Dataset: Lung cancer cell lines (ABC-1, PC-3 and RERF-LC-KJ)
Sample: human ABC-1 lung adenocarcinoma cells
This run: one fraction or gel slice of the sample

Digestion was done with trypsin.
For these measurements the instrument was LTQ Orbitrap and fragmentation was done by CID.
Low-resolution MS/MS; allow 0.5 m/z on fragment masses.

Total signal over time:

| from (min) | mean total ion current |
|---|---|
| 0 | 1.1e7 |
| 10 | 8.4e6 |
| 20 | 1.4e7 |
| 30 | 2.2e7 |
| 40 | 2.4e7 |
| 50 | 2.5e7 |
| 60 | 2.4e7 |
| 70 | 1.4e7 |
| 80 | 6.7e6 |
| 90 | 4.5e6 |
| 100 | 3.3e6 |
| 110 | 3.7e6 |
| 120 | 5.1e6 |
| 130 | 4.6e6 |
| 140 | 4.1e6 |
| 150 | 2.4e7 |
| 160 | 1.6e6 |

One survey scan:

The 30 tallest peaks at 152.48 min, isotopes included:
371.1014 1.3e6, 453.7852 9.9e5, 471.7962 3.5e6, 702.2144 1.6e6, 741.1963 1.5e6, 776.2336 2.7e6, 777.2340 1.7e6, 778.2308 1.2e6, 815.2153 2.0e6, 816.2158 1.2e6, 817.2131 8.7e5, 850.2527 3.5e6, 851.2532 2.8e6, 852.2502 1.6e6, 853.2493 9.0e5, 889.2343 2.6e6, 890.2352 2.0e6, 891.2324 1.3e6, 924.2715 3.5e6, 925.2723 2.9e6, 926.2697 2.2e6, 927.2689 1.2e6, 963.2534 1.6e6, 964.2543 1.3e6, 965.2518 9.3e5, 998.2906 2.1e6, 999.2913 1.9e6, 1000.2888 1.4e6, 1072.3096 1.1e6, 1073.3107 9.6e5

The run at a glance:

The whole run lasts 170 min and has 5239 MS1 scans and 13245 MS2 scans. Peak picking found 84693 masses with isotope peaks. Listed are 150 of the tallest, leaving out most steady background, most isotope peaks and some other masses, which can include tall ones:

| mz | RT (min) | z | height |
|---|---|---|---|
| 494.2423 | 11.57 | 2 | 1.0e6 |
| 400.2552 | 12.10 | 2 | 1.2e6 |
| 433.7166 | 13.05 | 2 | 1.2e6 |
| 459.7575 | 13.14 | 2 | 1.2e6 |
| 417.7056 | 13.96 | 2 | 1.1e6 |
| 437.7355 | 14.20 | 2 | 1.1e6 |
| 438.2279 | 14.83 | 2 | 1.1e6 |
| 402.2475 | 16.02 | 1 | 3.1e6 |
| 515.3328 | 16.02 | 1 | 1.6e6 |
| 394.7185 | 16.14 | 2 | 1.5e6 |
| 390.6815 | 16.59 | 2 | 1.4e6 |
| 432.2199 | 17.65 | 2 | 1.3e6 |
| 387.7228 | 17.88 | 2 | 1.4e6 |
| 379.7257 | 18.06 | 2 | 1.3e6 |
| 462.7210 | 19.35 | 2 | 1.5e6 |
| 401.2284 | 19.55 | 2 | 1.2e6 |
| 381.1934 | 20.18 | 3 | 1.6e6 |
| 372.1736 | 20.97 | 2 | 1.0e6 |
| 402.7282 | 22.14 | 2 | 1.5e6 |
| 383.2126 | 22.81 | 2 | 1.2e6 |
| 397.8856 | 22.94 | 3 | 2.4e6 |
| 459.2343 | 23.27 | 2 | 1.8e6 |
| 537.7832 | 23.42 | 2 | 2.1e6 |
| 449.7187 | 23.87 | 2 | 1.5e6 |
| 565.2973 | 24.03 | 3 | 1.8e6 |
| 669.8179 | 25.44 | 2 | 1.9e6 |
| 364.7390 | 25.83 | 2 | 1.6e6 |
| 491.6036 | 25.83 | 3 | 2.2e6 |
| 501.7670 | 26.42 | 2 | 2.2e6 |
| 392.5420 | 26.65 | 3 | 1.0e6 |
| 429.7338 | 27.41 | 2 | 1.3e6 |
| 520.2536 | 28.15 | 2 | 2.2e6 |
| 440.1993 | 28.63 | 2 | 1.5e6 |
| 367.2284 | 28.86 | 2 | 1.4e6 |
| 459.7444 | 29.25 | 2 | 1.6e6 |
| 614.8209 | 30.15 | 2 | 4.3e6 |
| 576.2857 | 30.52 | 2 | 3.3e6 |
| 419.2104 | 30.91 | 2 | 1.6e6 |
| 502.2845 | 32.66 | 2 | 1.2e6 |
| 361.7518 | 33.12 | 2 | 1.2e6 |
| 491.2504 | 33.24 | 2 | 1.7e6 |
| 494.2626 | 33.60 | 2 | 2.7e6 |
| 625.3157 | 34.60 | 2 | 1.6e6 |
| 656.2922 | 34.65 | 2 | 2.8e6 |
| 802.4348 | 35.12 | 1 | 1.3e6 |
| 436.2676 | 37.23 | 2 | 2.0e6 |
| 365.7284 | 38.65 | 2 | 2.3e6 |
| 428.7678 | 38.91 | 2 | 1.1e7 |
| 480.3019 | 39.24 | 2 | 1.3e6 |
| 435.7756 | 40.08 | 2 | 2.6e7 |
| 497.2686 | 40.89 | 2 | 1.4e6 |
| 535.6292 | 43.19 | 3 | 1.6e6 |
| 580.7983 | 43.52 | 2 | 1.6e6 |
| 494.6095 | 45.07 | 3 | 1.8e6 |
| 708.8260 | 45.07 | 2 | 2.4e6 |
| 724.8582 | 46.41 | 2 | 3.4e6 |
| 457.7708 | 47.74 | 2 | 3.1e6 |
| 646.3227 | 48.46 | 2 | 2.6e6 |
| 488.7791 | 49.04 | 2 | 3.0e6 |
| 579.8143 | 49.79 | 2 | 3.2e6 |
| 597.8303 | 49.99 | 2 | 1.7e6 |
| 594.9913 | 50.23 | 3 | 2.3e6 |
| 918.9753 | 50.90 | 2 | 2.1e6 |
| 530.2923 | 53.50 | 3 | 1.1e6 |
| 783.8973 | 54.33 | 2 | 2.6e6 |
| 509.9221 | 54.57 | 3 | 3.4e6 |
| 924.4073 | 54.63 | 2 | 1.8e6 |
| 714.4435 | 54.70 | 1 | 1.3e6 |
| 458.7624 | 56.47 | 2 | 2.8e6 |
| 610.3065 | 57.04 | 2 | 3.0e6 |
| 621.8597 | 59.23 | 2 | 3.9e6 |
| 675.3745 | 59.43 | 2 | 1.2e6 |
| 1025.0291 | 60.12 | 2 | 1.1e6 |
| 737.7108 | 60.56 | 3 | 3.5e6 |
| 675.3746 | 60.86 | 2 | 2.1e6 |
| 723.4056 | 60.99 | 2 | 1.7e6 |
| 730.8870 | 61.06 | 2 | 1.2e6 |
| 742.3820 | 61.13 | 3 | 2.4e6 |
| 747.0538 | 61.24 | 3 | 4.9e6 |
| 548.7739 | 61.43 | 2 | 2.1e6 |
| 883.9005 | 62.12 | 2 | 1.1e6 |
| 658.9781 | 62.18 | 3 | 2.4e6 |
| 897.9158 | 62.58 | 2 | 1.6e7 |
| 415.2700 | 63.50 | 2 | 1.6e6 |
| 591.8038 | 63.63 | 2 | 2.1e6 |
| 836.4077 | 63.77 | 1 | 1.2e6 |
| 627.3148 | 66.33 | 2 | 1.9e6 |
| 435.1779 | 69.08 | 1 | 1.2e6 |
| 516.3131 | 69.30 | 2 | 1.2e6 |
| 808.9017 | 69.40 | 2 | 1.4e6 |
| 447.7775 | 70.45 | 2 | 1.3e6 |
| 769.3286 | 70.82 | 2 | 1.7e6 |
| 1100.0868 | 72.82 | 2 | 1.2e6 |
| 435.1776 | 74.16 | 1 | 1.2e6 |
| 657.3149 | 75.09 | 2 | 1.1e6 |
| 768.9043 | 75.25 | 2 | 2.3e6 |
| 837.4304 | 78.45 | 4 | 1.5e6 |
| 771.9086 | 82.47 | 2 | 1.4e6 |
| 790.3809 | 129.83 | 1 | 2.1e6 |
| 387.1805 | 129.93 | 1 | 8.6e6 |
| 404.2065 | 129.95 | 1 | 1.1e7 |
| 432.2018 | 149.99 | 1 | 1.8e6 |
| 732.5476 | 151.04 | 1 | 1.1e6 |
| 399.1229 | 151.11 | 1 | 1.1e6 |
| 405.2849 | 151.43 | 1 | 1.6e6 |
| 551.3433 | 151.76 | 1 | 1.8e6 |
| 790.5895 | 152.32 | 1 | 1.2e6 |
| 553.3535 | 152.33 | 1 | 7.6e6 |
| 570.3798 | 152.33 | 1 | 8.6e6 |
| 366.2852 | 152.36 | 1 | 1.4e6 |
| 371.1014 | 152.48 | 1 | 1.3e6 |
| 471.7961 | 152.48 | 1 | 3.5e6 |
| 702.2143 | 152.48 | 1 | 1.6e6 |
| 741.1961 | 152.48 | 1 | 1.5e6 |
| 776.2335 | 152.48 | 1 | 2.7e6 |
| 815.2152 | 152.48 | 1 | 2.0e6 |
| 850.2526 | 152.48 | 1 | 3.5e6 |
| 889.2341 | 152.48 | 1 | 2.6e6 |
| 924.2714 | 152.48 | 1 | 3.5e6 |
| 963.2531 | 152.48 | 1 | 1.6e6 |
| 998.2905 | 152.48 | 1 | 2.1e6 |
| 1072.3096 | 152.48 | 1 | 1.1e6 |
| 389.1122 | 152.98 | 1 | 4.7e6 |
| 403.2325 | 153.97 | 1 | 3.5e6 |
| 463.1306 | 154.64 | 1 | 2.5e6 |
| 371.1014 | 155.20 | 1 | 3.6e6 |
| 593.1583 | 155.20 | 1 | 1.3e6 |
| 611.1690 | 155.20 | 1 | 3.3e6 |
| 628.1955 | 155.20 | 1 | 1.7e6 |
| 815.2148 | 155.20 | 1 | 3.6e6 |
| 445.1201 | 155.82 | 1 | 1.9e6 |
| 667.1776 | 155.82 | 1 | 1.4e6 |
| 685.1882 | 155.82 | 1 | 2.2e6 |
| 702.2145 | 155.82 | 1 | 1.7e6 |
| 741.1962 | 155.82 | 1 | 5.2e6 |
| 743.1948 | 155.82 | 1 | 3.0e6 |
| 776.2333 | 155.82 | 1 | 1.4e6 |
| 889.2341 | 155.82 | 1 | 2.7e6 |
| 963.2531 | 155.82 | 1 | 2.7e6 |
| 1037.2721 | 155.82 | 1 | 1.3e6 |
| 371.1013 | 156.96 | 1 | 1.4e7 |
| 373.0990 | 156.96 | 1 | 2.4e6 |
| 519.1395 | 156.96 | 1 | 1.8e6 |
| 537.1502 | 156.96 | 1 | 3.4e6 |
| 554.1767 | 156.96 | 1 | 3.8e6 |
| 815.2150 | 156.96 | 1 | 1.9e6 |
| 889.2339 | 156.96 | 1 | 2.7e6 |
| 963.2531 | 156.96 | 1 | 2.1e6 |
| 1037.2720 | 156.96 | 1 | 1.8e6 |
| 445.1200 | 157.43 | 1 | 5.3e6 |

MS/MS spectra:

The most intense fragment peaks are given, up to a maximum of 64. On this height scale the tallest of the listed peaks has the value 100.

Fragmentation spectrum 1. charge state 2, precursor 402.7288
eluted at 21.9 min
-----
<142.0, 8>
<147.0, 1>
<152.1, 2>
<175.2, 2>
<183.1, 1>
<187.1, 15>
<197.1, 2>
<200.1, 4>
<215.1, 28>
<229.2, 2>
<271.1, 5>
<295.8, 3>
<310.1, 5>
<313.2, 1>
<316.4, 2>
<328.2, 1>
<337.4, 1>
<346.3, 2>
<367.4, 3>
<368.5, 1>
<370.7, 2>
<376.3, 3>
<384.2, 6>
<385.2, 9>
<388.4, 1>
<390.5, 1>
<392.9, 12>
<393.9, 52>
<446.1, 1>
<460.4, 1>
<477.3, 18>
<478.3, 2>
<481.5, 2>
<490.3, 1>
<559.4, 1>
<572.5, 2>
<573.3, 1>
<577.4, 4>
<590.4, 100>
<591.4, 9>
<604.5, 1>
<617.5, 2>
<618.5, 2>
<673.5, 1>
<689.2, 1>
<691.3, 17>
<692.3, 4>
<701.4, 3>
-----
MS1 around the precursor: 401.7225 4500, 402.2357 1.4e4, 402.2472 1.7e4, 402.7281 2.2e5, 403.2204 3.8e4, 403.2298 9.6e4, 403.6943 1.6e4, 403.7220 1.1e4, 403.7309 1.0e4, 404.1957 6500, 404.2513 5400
Fragment assignments:
  376.3 y3 +NDK
  477.3 y4 +T
  590.4 y5 +I
  295.8 y5^2
  691.3 y6 +T
  346.3 y6^2
  215.1 b2 +IT
  310.1 b3-H2O
  187.1 a2
  393.9 precursor-H2O^2
  478.3 y4+i
  591.4 y5+i
  692.3 y6+i
Rank 1: ITITNDK
Certainty: 50%
Also possible: ITLTNDK [50%]

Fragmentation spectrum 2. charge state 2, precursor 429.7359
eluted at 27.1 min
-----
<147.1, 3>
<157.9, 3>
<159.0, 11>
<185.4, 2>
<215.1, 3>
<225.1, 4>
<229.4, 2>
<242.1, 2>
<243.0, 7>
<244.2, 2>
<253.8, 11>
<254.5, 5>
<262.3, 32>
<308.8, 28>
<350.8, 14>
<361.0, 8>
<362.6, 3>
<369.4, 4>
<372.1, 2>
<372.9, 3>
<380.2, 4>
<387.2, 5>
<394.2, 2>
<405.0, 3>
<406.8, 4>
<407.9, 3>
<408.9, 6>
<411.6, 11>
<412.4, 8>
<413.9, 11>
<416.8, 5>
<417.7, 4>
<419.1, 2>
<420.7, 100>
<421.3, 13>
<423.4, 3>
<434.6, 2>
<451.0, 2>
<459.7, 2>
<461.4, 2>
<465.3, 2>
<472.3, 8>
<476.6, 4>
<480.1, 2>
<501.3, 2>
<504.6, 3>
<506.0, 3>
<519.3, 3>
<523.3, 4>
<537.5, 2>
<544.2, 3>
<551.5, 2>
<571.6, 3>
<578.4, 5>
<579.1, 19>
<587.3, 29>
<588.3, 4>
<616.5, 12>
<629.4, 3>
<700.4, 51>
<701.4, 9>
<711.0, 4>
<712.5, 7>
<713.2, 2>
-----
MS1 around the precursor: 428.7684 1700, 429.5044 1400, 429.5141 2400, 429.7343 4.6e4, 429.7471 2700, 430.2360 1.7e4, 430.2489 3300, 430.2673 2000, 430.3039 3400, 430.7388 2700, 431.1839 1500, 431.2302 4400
Fragment assignments:
  147.1 y1 +K
  472.3 y4 +PVE
  587.3 y5 +D
  700.4 y6 +L
  350.8 y6^2
  159.0 b2 +GT
  387.2 b4 +LD
  712.5 b7 +PVE
  420.7 precursor-H2O^2
  588.3 y5+i
  701.4 y6+i
Rank 1: GTLDPVEK
Certainty: 85%

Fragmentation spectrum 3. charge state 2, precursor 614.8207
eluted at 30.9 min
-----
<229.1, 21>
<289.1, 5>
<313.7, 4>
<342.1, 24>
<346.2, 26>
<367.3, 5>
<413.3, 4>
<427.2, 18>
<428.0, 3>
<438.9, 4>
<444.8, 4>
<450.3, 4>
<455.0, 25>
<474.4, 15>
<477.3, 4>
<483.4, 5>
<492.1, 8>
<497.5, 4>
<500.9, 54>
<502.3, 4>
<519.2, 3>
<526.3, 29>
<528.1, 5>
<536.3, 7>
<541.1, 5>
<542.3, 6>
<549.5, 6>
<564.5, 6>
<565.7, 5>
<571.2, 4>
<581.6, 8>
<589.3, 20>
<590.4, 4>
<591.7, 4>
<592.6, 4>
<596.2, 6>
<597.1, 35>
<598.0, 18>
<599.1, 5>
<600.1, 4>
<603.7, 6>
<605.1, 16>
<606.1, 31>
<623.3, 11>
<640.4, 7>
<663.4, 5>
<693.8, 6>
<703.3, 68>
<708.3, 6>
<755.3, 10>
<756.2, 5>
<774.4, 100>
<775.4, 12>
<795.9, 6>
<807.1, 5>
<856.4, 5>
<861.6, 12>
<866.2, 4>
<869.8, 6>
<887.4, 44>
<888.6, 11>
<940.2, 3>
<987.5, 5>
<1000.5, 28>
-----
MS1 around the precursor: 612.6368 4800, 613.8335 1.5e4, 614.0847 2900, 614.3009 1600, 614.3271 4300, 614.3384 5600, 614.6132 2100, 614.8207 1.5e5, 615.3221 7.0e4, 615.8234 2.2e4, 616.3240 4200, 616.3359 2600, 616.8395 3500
Fragment assignments:
  289.1 y2 +NR
  346.2 y3 +G
  474.4 y4 +Q
  589.3 y5 +D
  703.3 y6 +N
  774.4 y7 +A
  887.4 y8 +I
  1000.5 y9 +I
  500.9 y9^2
  229.1 b2 +VE
  342.1 b3 +I
  526.3 b5 +IA
  640.4 b6 +N
  755.3 b7 +D
  571.2 y5-H2O
  623.3 b6-NH3
  427.2 a4
  606.1 precursor-H2O^2
  590.4 y5+i
  775.4 y7+i
  888.6 y8+i
Rank 1: VEIIANDQGNR
Certainty: 80%
Also possible: VEILANDQGNR [15%]

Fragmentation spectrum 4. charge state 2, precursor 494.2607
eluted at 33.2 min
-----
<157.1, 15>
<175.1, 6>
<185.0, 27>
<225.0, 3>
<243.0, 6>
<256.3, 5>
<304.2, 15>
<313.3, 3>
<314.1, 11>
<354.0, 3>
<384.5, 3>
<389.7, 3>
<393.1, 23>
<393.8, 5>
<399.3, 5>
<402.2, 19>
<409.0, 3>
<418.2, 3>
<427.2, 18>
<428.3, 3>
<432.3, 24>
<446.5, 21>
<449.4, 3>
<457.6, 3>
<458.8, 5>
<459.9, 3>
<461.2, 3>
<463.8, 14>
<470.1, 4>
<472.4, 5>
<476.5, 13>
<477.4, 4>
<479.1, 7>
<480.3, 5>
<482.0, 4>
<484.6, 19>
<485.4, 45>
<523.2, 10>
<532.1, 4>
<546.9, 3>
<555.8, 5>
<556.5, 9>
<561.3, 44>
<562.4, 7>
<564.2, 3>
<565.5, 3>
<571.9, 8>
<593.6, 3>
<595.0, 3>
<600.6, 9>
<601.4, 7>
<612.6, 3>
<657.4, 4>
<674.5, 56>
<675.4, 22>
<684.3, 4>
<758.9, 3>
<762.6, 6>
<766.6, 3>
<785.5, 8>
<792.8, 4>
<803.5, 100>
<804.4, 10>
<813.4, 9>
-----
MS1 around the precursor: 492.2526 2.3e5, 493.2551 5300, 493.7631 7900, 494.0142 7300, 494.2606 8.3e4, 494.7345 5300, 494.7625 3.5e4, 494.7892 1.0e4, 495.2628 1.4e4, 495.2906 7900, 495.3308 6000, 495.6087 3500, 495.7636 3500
Fragment assignments:
  175.1 y1 +R
  304.2 y2 +E
  432.3 y3 +Q
  561.3 y4 +E
  674.5 y5 +L
  803.5 y6 +E
  402.2 y6^2
  185.0 b2 +AL
  314.1 b3 +E
  427.2 b4 +L
  556.5 b5 +E
  684.3 b6 +Q
  813.4 b7 +E
  657.4 y5-NH3
  157.1 a2 or y1-H2O
  785.5 y6-H2O or a7
  485.4 precursor-H2O^2
  428.3 b4+i
  562.4 y4+i
  675.4 y5+i
  804.4 y6+i
Rank 1: ALELEQER
Certainty: 99%

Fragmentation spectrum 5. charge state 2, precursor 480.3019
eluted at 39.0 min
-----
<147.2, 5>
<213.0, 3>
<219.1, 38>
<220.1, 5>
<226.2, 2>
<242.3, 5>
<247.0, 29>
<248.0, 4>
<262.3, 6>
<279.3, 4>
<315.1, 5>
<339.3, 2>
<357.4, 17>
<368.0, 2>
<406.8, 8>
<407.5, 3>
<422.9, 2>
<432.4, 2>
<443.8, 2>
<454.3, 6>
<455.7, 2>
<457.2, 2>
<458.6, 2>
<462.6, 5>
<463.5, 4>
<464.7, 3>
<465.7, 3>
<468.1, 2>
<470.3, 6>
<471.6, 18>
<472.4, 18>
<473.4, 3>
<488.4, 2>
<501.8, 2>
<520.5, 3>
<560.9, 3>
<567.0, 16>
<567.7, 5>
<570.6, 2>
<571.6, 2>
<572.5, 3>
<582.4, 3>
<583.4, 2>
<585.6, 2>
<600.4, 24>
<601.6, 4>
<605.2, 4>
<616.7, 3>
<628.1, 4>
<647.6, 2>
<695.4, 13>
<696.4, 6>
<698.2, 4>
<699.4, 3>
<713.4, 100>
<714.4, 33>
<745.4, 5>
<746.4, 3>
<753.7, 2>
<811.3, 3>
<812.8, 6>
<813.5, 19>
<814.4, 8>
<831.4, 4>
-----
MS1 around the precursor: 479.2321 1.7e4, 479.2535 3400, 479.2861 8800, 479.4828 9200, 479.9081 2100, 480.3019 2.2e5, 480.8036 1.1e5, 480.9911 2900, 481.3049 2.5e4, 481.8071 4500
Fragment assignments:
  147.2 y1 +K
  262.3 y2 +D
  472.4 y4 +PI
  600.4 y5 +K
  713.4 y6 +I
  357.4 y6^2
  247.0 b2 +FV
  488.4 b4 +IK
  585.6 b5 +P
  813.5 b7 +ID
  454.3 y4-H2O
  582.4 y5-H2O
  695.4 y6-H2O
  470.3 b4-H2O
  219.1 a2
  471.6 precursor-H2O^2
  473.4 y4+i
  601.6 y5+i
  714.4 y6+i
  814.4 b7+i
Rank 1: FVIKPIDK
Certainty: 99%

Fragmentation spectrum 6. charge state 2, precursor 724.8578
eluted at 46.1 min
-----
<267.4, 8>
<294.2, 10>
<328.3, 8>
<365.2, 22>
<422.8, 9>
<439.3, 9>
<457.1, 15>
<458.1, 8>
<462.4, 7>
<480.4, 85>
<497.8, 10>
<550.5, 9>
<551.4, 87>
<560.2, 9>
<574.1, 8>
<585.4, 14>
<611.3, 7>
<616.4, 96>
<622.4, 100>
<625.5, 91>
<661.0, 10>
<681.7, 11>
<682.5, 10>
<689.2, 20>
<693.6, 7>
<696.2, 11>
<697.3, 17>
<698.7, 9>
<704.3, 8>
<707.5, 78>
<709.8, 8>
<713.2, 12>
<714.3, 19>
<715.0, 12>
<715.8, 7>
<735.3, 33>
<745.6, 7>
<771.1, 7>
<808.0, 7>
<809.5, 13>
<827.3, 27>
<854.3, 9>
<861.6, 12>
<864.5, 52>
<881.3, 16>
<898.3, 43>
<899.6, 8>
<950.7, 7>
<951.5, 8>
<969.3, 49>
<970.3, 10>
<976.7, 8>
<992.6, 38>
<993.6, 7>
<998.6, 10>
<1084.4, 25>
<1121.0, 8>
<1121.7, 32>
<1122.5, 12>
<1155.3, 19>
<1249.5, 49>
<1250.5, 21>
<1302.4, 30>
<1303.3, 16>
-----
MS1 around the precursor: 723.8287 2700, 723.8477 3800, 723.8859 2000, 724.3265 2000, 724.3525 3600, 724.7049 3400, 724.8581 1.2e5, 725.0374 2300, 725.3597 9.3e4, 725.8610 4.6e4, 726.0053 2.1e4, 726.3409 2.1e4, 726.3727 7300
Fragment assignments:
  294.2 y2 +FK
  365.2 y3 +A
  480.4 y4 +D
  551.4 y5 +A
  622.4 y6 +A
  735.3 y7 +L
  864.5 y8 +E
  992.6 y9 +Q
  1121.7 y10 +E
  1249.5 y11 +Q
  625.5 y11^2
  328.3 b3 +AQQ
  457.1 b4 +E
  585.4 b5 +Q
  714.3 b6 +E
  827.3 b7 +L
  898.3 b8 +A
  969.3 b9 +A
  1084.4 b10 +D
  1155.3 b11 +A
  1302.4 b12 +F
  462.4 y4-H2O
  439.3 b4-H2O
  696.2 b6-H2O
  697.3 b6-NH3
  809.5 b7-H2O
  881.3 b8-NH3
  951.5 b9-H2O
  970.3 b9+i
  993.6 y9+i
  1250.5 y11+i
  1303.3 b12+i
Rank 1: AQQEQELAADAFK
Certainty: 99%

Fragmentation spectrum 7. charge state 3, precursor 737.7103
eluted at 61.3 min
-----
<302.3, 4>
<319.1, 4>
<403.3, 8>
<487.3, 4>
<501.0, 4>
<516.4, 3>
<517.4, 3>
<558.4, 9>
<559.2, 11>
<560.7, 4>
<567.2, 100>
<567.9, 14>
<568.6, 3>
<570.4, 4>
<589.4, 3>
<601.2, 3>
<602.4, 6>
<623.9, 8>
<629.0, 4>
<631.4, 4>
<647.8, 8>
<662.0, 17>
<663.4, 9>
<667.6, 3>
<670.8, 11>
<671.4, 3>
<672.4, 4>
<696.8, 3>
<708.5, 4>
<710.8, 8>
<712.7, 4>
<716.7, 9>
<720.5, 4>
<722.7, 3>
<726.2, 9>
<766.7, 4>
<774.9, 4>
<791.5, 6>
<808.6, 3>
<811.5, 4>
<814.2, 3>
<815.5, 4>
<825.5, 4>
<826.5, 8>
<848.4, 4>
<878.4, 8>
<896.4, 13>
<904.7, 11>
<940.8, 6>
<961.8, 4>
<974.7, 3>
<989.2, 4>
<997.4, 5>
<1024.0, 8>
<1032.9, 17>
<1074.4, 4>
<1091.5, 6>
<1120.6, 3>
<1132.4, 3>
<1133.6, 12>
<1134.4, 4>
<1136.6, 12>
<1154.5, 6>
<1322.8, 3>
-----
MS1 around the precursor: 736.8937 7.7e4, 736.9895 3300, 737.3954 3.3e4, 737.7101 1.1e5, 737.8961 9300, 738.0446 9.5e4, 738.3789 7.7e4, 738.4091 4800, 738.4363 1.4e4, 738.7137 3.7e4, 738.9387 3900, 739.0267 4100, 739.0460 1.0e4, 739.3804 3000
Fragment assignments:
  403.3 y4
  516.4 y5 +I
  663.4 y6 +F
  791.5 y7 +Q
  667.6 y12^2
  716.7 y13^2 +V
  878.4 b8
  1120.6 b10 +LE
  589.4 b11^2 +G
  710.8 b13^2 +NE
  848.4 b15^2 +QF
  1032.9 b19^2
  1024.0 b19-H2O^2
  896.4 b16-H2O^2 or b16-NH3^2
Rank 1: LGEHNIDVLEGNEQFINAAK
Certainty: 99%

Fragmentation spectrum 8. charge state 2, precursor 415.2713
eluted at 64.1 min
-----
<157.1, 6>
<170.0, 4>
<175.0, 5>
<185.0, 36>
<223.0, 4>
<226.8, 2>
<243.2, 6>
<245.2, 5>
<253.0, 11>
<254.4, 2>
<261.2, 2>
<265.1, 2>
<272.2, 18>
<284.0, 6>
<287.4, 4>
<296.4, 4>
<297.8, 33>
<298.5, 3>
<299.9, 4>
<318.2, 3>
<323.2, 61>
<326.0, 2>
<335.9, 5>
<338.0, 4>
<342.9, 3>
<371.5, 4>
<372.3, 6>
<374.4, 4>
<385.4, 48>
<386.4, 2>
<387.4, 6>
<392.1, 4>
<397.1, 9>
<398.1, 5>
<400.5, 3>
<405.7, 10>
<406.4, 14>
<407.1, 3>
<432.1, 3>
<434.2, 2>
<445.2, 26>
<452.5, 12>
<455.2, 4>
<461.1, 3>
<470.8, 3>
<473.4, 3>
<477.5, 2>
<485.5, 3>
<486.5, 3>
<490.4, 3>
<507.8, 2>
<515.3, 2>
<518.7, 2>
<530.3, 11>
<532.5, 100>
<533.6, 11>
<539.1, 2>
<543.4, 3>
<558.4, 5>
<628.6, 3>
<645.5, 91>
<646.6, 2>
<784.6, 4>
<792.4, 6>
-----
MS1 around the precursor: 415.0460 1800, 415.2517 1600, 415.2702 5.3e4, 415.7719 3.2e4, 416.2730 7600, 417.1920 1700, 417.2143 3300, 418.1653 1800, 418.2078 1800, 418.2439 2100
Fragment assignments:
  175.0 y1 +R
  272.2 y2 +P
  385.4 y3 +I
  532.5 y4 +F
  645.5 y5 +L
  323.2 y5^2
  185.0 b2 +AL
  445.2 b4 +LF
  558.4 b5 +I
  530.3 a5
  406.4 precursor-H2O^2
  386.4 y3+i
  533.6 y4+i
  646.6 y5+i
Rank 1: ALLFIPR
Certainty: 98%

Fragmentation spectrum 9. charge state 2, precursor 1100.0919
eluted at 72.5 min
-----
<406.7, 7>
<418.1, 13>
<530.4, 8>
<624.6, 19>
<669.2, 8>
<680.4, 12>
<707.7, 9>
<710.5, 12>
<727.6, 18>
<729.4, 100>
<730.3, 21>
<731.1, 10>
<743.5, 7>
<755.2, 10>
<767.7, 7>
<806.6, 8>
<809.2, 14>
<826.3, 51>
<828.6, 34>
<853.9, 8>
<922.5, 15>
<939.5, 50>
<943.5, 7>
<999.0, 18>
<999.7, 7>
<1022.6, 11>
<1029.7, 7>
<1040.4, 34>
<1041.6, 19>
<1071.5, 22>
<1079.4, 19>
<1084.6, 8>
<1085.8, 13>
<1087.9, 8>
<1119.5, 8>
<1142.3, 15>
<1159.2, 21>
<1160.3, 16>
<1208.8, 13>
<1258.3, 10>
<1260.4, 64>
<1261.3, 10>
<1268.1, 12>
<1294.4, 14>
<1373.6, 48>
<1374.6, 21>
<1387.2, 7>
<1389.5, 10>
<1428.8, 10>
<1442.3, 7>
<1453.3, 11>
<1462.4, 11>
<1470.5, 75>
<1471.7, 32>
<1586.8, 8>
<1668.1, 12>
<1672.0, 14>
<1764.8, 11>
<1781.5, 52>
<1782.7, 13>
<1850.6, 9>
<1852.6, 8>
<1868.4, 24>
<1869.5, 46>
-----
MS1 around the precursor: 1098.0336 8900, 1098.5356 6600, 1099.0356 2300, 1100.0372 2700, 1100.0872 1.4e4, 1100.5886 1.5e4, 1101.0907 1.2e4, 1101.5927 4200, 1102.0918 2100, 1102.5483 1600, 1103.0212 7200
Fragment assignments:
  418.1 y4
  729.4 y7 +PTI
  828.6 y8 +V
  943.5 y9 +D
  1040.4 y10 +P
  1260.4 y12 +YG
  1373.6 y13 +L
  1586.8 y15 +NV
  999.0 y19^2
  826.3 b8
  939.5 b9 +L
  1159.2 b11 +YG
  1470.5 b14 +PDV
  1781.5 b17 +PTI
  1079.4 y11-H2O
  809.2 b8-NH3
  922.5 b9-NH3
  1142.3 b11-NH3
  1764.8 b17-NH3
  730.3 y7+i
  1041.6 y10+i
  1160.3 b11+i
  1261.3 y12+i
  1374.6 y13+i
  1471.7 b14+i
  1782.7 b17+i
Rank 1: SDPVTLNVLYGPDVPTISPSK
Certainty: 99%

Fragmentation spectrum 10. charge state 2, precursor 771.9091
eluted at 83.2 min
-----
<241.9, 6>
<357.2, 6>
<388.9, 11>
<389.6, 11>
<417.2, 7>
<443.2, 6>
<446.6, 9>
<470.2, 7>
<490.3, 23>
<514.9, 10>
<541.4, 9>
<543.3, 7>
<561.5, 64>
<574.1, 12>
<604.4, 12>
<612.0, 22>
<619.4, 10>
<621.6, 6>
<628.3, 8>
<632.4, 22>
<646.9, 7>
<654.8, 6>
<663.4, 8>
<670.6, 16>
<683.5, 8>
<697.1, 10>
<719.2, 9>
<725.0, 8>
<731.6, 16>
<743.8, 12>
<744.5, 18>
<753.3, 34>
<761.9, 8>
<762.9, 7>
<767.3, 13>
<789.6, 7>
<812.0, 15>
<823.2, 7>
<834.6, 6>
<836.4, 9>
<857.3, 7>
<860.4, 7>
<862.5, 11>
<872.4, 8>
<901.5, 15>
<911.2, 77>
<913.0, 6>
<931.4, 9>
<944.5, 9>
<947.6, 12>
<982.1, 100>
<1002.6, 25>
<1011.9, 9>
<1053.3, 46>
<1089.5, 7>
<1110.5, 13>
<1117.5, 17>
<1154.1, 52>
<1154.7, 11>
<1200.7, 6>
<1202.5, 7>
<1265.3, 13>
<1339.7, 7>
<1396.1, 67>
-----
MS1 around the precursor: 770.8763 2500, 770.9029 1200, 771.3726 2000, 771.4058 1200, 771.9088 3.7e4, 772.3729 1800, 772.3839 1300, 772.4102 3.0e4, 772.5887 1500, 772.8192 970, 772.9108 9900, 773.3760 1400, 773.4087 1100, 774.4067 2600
Fragment assignments:
  490.3 y4
  561.5 y5 +A
  632.4 y6 +A
  860.4 y8 +EV
  931.4 y9 +A
  1002.6 y10 +A
  1202.5 y12 +EA
  241.9 b3 +[Acetyl]-AAG
  470.2 b5 +VE
  612.0 b7 +AA
  683.5 b8 +A
  911.2 b10 +EV
  1053.3 b12 +AA
  1154.7 b13 +T
  543.3 y5-H2O
Rank 1: [Acetyl]-AAGVEAAAEVAATEIK
Certainty: 99%

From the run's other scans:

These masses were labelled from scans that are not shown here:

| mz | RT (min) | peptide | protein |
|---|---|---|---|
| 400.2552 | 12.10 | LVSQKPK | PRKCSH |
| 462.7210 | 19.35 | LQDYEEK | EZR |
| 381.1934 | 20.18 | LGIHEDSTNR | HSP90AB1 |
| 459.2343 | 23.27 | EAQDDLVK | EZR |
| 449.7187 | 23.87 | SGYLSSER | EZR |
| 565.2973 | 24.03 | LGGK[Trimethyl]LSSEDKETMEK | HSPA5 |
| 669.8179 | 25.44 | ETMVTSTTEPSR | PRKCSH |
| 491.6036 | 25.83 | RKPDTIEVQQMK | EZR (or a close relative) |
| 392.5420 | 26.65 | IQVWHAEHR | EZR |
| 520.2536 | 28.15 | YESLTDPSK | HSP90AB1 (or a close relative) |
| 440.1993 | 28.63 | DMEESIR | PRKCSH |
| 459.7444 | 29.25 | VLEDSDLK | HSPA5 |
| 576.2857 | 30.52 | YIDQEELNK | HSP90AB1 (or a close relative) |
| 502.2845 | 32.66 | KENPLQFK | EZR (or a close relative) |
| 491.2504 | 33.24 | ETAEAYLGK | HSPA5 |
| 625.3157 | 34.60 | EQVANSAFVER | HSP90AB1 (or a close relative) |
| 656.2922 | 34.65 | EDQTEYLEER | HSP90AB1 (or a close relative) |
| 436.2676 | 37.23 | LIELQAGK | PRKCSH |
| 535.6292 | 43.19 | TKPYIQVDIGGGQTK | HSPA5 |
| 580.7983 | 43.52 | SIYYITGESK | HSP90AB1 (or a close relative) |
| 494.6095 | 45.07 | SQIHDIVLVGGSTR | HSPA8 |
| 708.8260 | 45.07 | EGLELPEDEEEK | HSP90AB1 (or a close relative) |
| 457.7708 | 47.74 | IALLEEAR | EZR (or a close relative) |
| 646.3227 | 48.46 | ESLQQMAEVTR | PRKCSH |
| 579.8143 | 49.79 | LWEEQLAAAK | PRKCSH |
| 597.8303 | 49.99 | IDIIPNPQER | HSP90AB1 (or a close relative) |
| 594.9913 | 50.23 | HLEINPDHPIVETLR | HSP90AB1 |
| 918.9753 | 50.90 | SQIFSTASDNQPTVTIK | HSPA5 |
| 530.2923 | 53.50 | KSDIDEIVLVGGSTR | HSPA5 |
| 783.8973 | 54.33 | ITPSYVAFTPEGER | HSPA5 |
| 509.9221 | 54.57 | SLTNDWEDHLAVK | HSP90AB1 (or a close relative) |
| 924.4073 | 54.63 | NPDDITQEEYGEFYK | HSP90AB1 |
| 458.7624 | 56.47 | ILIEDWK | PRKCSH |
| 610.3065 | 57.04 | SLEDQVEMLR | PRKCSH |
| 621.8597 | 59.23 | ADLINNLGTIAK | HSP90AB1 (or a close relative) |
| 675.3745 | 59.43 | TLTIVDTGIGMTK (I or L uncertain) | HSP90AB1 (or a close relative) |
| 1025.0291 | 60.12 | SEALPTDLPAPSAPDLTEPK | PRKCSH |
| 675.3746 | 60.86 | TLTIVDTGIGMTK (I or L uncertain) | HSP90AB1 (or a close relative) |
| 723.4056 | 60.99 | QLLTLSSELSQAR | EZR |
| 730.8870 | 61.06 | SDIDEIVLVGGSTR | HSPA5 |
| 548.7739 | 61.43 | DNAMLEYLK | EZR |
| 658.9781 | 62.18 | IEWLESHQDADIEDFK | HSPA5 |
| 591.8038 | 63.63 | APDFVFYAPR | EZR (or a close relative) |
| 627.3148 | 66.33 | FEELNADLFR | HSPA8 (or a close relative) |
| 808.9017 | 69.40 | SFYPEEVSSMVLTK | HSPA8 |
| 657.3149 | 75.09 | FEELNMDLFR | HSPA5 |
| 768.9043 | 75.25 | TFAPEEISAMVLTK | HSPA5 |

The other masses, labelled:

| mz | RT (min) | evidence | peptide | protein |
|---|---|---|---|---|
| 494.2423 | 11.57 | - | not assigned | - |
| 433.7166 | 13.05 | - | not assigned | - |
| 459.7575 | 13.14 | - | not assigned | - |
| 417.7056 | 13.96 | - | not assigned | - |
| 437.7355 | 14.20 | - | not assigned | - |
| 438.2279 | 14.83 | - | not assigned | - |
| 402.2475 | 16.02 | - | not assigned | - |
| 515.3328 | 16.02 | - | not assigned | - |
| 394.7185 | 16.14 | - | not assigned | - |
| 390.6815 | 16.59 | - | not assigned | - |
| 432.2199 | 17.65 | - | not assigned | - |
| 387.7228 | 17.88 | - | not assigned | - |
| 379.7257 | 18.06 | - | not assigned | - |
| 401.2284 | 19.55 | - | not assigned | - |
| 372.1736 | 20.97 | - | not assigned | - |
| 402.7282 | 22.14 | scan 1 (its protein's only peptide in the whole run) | ITITNDK (I or L uncertain) | KIF5B (or a close relative) (rests on one peptide) |
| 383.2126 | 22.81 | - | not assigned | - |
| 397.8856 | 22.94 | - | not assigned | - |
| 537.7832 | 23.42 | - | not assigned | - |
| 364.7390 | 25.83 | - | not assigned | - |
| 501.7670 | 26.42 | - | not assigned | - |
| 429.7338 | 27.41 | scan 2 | GTLDPVEK | HSPA8 |
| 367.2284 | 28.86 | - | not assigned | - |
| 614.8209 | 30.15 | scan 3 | VEIIANDQGNR (I or L uncertain) | HSPA5 (or a close relative) |
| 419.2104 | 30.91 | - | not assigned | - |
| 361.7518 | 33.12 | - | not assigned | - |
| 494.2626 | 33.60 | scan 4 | ALELEQER | MSN |
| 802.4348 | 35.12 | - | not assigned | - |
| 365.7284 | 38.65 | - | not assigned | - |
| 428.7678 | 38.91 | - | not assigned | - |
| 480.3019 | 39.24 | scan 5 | FVIKPIDK | EZR (or a close relative) |
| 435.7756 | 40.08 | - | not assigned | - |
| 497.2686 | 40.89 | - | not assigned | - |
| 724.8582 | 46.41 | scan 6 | AQQEQELAADAFK | PRKCSH |
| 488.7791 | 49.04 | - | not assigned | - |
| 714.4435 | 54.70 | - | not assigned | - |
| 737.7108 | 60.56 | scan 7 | LGEHNIDVLEGNEQFINAAK | Trypsin (P00761) of Sus scrofa, a contaminant |
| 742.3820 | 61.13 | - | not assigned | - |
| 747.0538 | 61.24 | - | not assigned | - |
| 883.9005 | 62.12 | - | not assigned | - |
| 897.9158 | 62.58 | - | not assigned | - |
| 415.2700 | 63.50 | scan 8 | ALLFIPR | HSP90AB1 (or a close relative) |
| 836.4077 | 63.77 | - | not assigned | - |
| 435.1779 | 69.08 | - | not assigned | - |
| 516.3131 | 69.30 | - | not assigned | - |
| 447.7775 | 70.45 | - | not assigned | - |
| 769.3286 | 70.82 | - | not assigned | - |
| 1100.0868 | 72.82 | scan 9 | SDPVTLNVLYGPDVPTISPSK | CEACAM6 |
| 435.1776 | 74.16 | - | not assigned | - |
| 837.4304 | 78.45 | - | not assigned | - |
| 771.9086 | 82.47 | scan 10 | [Acetyl]-AAGVEAAAEVAATEIK | HNRNPM |
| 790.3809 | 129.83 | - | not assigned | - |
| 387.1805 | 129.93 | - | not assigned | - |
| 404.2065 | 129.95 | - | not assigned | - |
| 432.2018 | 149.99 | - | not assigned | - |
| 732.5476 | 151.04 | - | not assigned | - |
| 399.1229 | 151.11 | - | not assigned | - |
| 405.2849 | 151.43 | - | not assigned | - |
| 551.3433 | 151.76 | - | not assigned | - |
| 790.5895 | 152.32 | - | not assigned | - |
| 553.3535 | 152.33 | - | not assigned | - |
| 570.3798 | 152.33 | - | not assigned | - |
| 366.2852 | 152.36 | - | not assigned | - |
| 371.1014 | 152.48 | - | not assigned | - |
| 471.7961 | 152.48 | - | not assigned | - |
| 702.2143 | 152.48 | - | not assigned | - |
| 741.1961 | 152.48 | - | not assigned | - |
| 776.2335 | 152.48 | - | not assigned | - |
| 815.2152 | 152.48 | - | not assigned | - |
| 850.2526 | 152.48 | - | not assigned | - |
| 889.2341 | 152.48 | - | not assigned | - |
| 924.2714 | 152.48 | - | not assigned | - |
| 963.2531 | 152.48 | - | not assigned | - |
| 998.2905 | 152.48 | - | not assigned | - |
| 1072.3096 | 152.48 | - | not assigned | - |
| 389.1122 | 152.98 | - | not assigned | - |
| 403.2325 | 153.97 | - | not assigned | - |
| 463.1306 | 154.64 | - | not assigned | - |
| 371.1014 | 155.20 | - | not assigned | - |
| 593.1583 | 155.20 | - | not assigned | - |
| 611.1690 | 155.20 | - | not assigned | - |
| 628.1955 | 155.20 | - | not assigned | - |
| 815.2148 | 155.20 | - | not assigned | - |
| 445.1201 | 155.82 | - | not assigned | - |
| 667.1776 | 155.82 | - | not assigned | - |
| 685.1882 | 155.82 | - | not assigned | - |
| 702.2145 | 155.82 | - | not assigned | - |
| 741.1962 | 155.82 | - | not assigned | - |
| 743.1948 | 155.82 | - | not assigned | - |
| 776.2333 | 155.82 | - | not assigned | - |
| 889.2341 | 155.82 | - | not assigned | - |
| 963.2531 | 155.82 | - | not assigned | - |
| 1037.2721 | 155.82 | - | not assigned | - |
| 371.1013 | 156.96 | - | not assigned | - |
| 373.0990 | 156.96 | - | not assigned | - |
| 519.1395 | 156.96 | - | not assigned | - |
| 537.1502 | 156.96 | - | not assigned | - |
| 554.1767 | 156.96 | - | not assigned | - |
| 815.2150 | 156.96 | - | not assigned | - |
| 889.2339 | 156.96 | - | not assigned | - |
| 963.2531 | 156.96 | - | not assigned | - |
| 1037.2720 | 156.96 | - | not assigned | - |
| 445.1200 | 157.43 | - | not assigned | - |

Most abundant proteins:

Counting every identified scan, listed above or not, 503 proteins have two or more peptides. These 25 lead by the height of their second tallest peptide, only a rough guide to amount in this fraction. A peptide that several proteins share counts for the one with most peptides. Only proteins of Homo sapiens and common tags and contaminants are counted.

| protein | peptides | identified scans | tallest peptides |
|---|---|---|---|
| Heat shock protein HSP 90-beta (HSP90AB1, P08238) | 41 | 93 | 3.9e6 3.9e6 3.4e6 |
| Endoplasmic reticulum chaperone BiP (HSPA5, P11021) | 35 | 101 | 4.3e6 3.5e6 3.5e6 |
| Trypsin (P00761, Sus scrofa), a common contaminant | 6 | 37 | 1.4e7 3.5e6 2.2e6 |
| Glucosidase 2 subunit beta (PRKCSH, P14314) | 18 | 48 | 3.4e6 3.2e6 3.0e6 |
| Ezrin (EZR, P15311) | 31 | 84 | 3.5e6 3.1e6 2.2e6 |
| Heat shock cognate 71 kDa protein (HSPA8, P11142) | 27 | 62 | 2.6e6 2.0e6 1.9e6 |
| Heat shock protein HSP 90-alpha (HSP90AA1, P07900) | 21 | 34 | 1.3e6 1.1e6 9.5e5 |
| Heterogeneous nuclear ribonucleoprotein M (HNRNPM, P52272) | 36 | 61 | 1.4e6 8.2e5 6.0e5 |
| X-ray repair cross-complementing protein 5 (XRCC5, P13010) | 21 | 34 | 8.2e5 8.0e5 6.9e5 |
| Prelamin-A/C (LMNA, P02545) | 36 | 48 | 8.9e5 7.9e5 7.4e5 |
| Actin, cytoplasmic 1 (ACTB, P60709) | 14 | 22 | 1.2e6 7.9e5 6.3e5 |
| Far upstream element-binding protein 2 (KHSRP, Q92945) | 30 | 47 | 7.6e5 7.6e5 5.9e5 |
| Protein disulfide-isomerase A4 (PDIA4, P13667) | 30 | 43 | 7.9e5 7.6e5 7.0e5 |
| Heat shock 70 kDa protein 1A (HSPA1A, P0DMV8) | 20 | 29 | 7.3e5 7.2e5 6.2e5 |
| Stress-70 protein, mitochondrial (HSPA9, P38646) | 30 | 46 | 7.0e5 6.7e5 6.4e5 |
| Elongation factor 1-alpha 1 (EEF1A1, P68104) (or a close relative) | 12 | 16 | 9.2e5 6.0e5 4.7e5 |
| Interleukin enhancer-binding factor 3 (ILF3, Q12906) | 24 | 31 | 6.3e5 5.8e5 5.5e5 |
| Calnexin (CANX, P27824) | 23 | 28 | 6.3e5 5.8e5 5.2e5 |
| Threonine--tRNA ligase 1, cytoplasmic (TARS1, P26639) | 27 | 34 | 5.7e5 5.4e5 4.2e5 |
| X-ray repair cross-complementing protein 6 (XRCC6, P12956) | 20 | 28 | 5.7e5 5.3e5 4.8e5 |
| Importin subunit beta-1 (KPNB1, Q14974) | 24 | 32 | 8.5e5 5.2e5 4.6e5 |
| Protein Niban 2 (NIBAN2, Q96TA1) | 25 | 28 | 6.6e5 5.1e5 4.8e5 |
| Alpha-actinin-4 (ACTN4, O43707) | 42 | 53 | 5.4e5 5.0e5 3.8e5 |
| Src substrate cortactin (CTTN, Q14247) | 23 | 28 | 5.1e5 5.0e5 4.8e5 |
| ATP-dependent RNA helicase DDX1 (DDX1, Q92499) | 23 | 29 | 5.5e5 4.9e5 4.2e5 |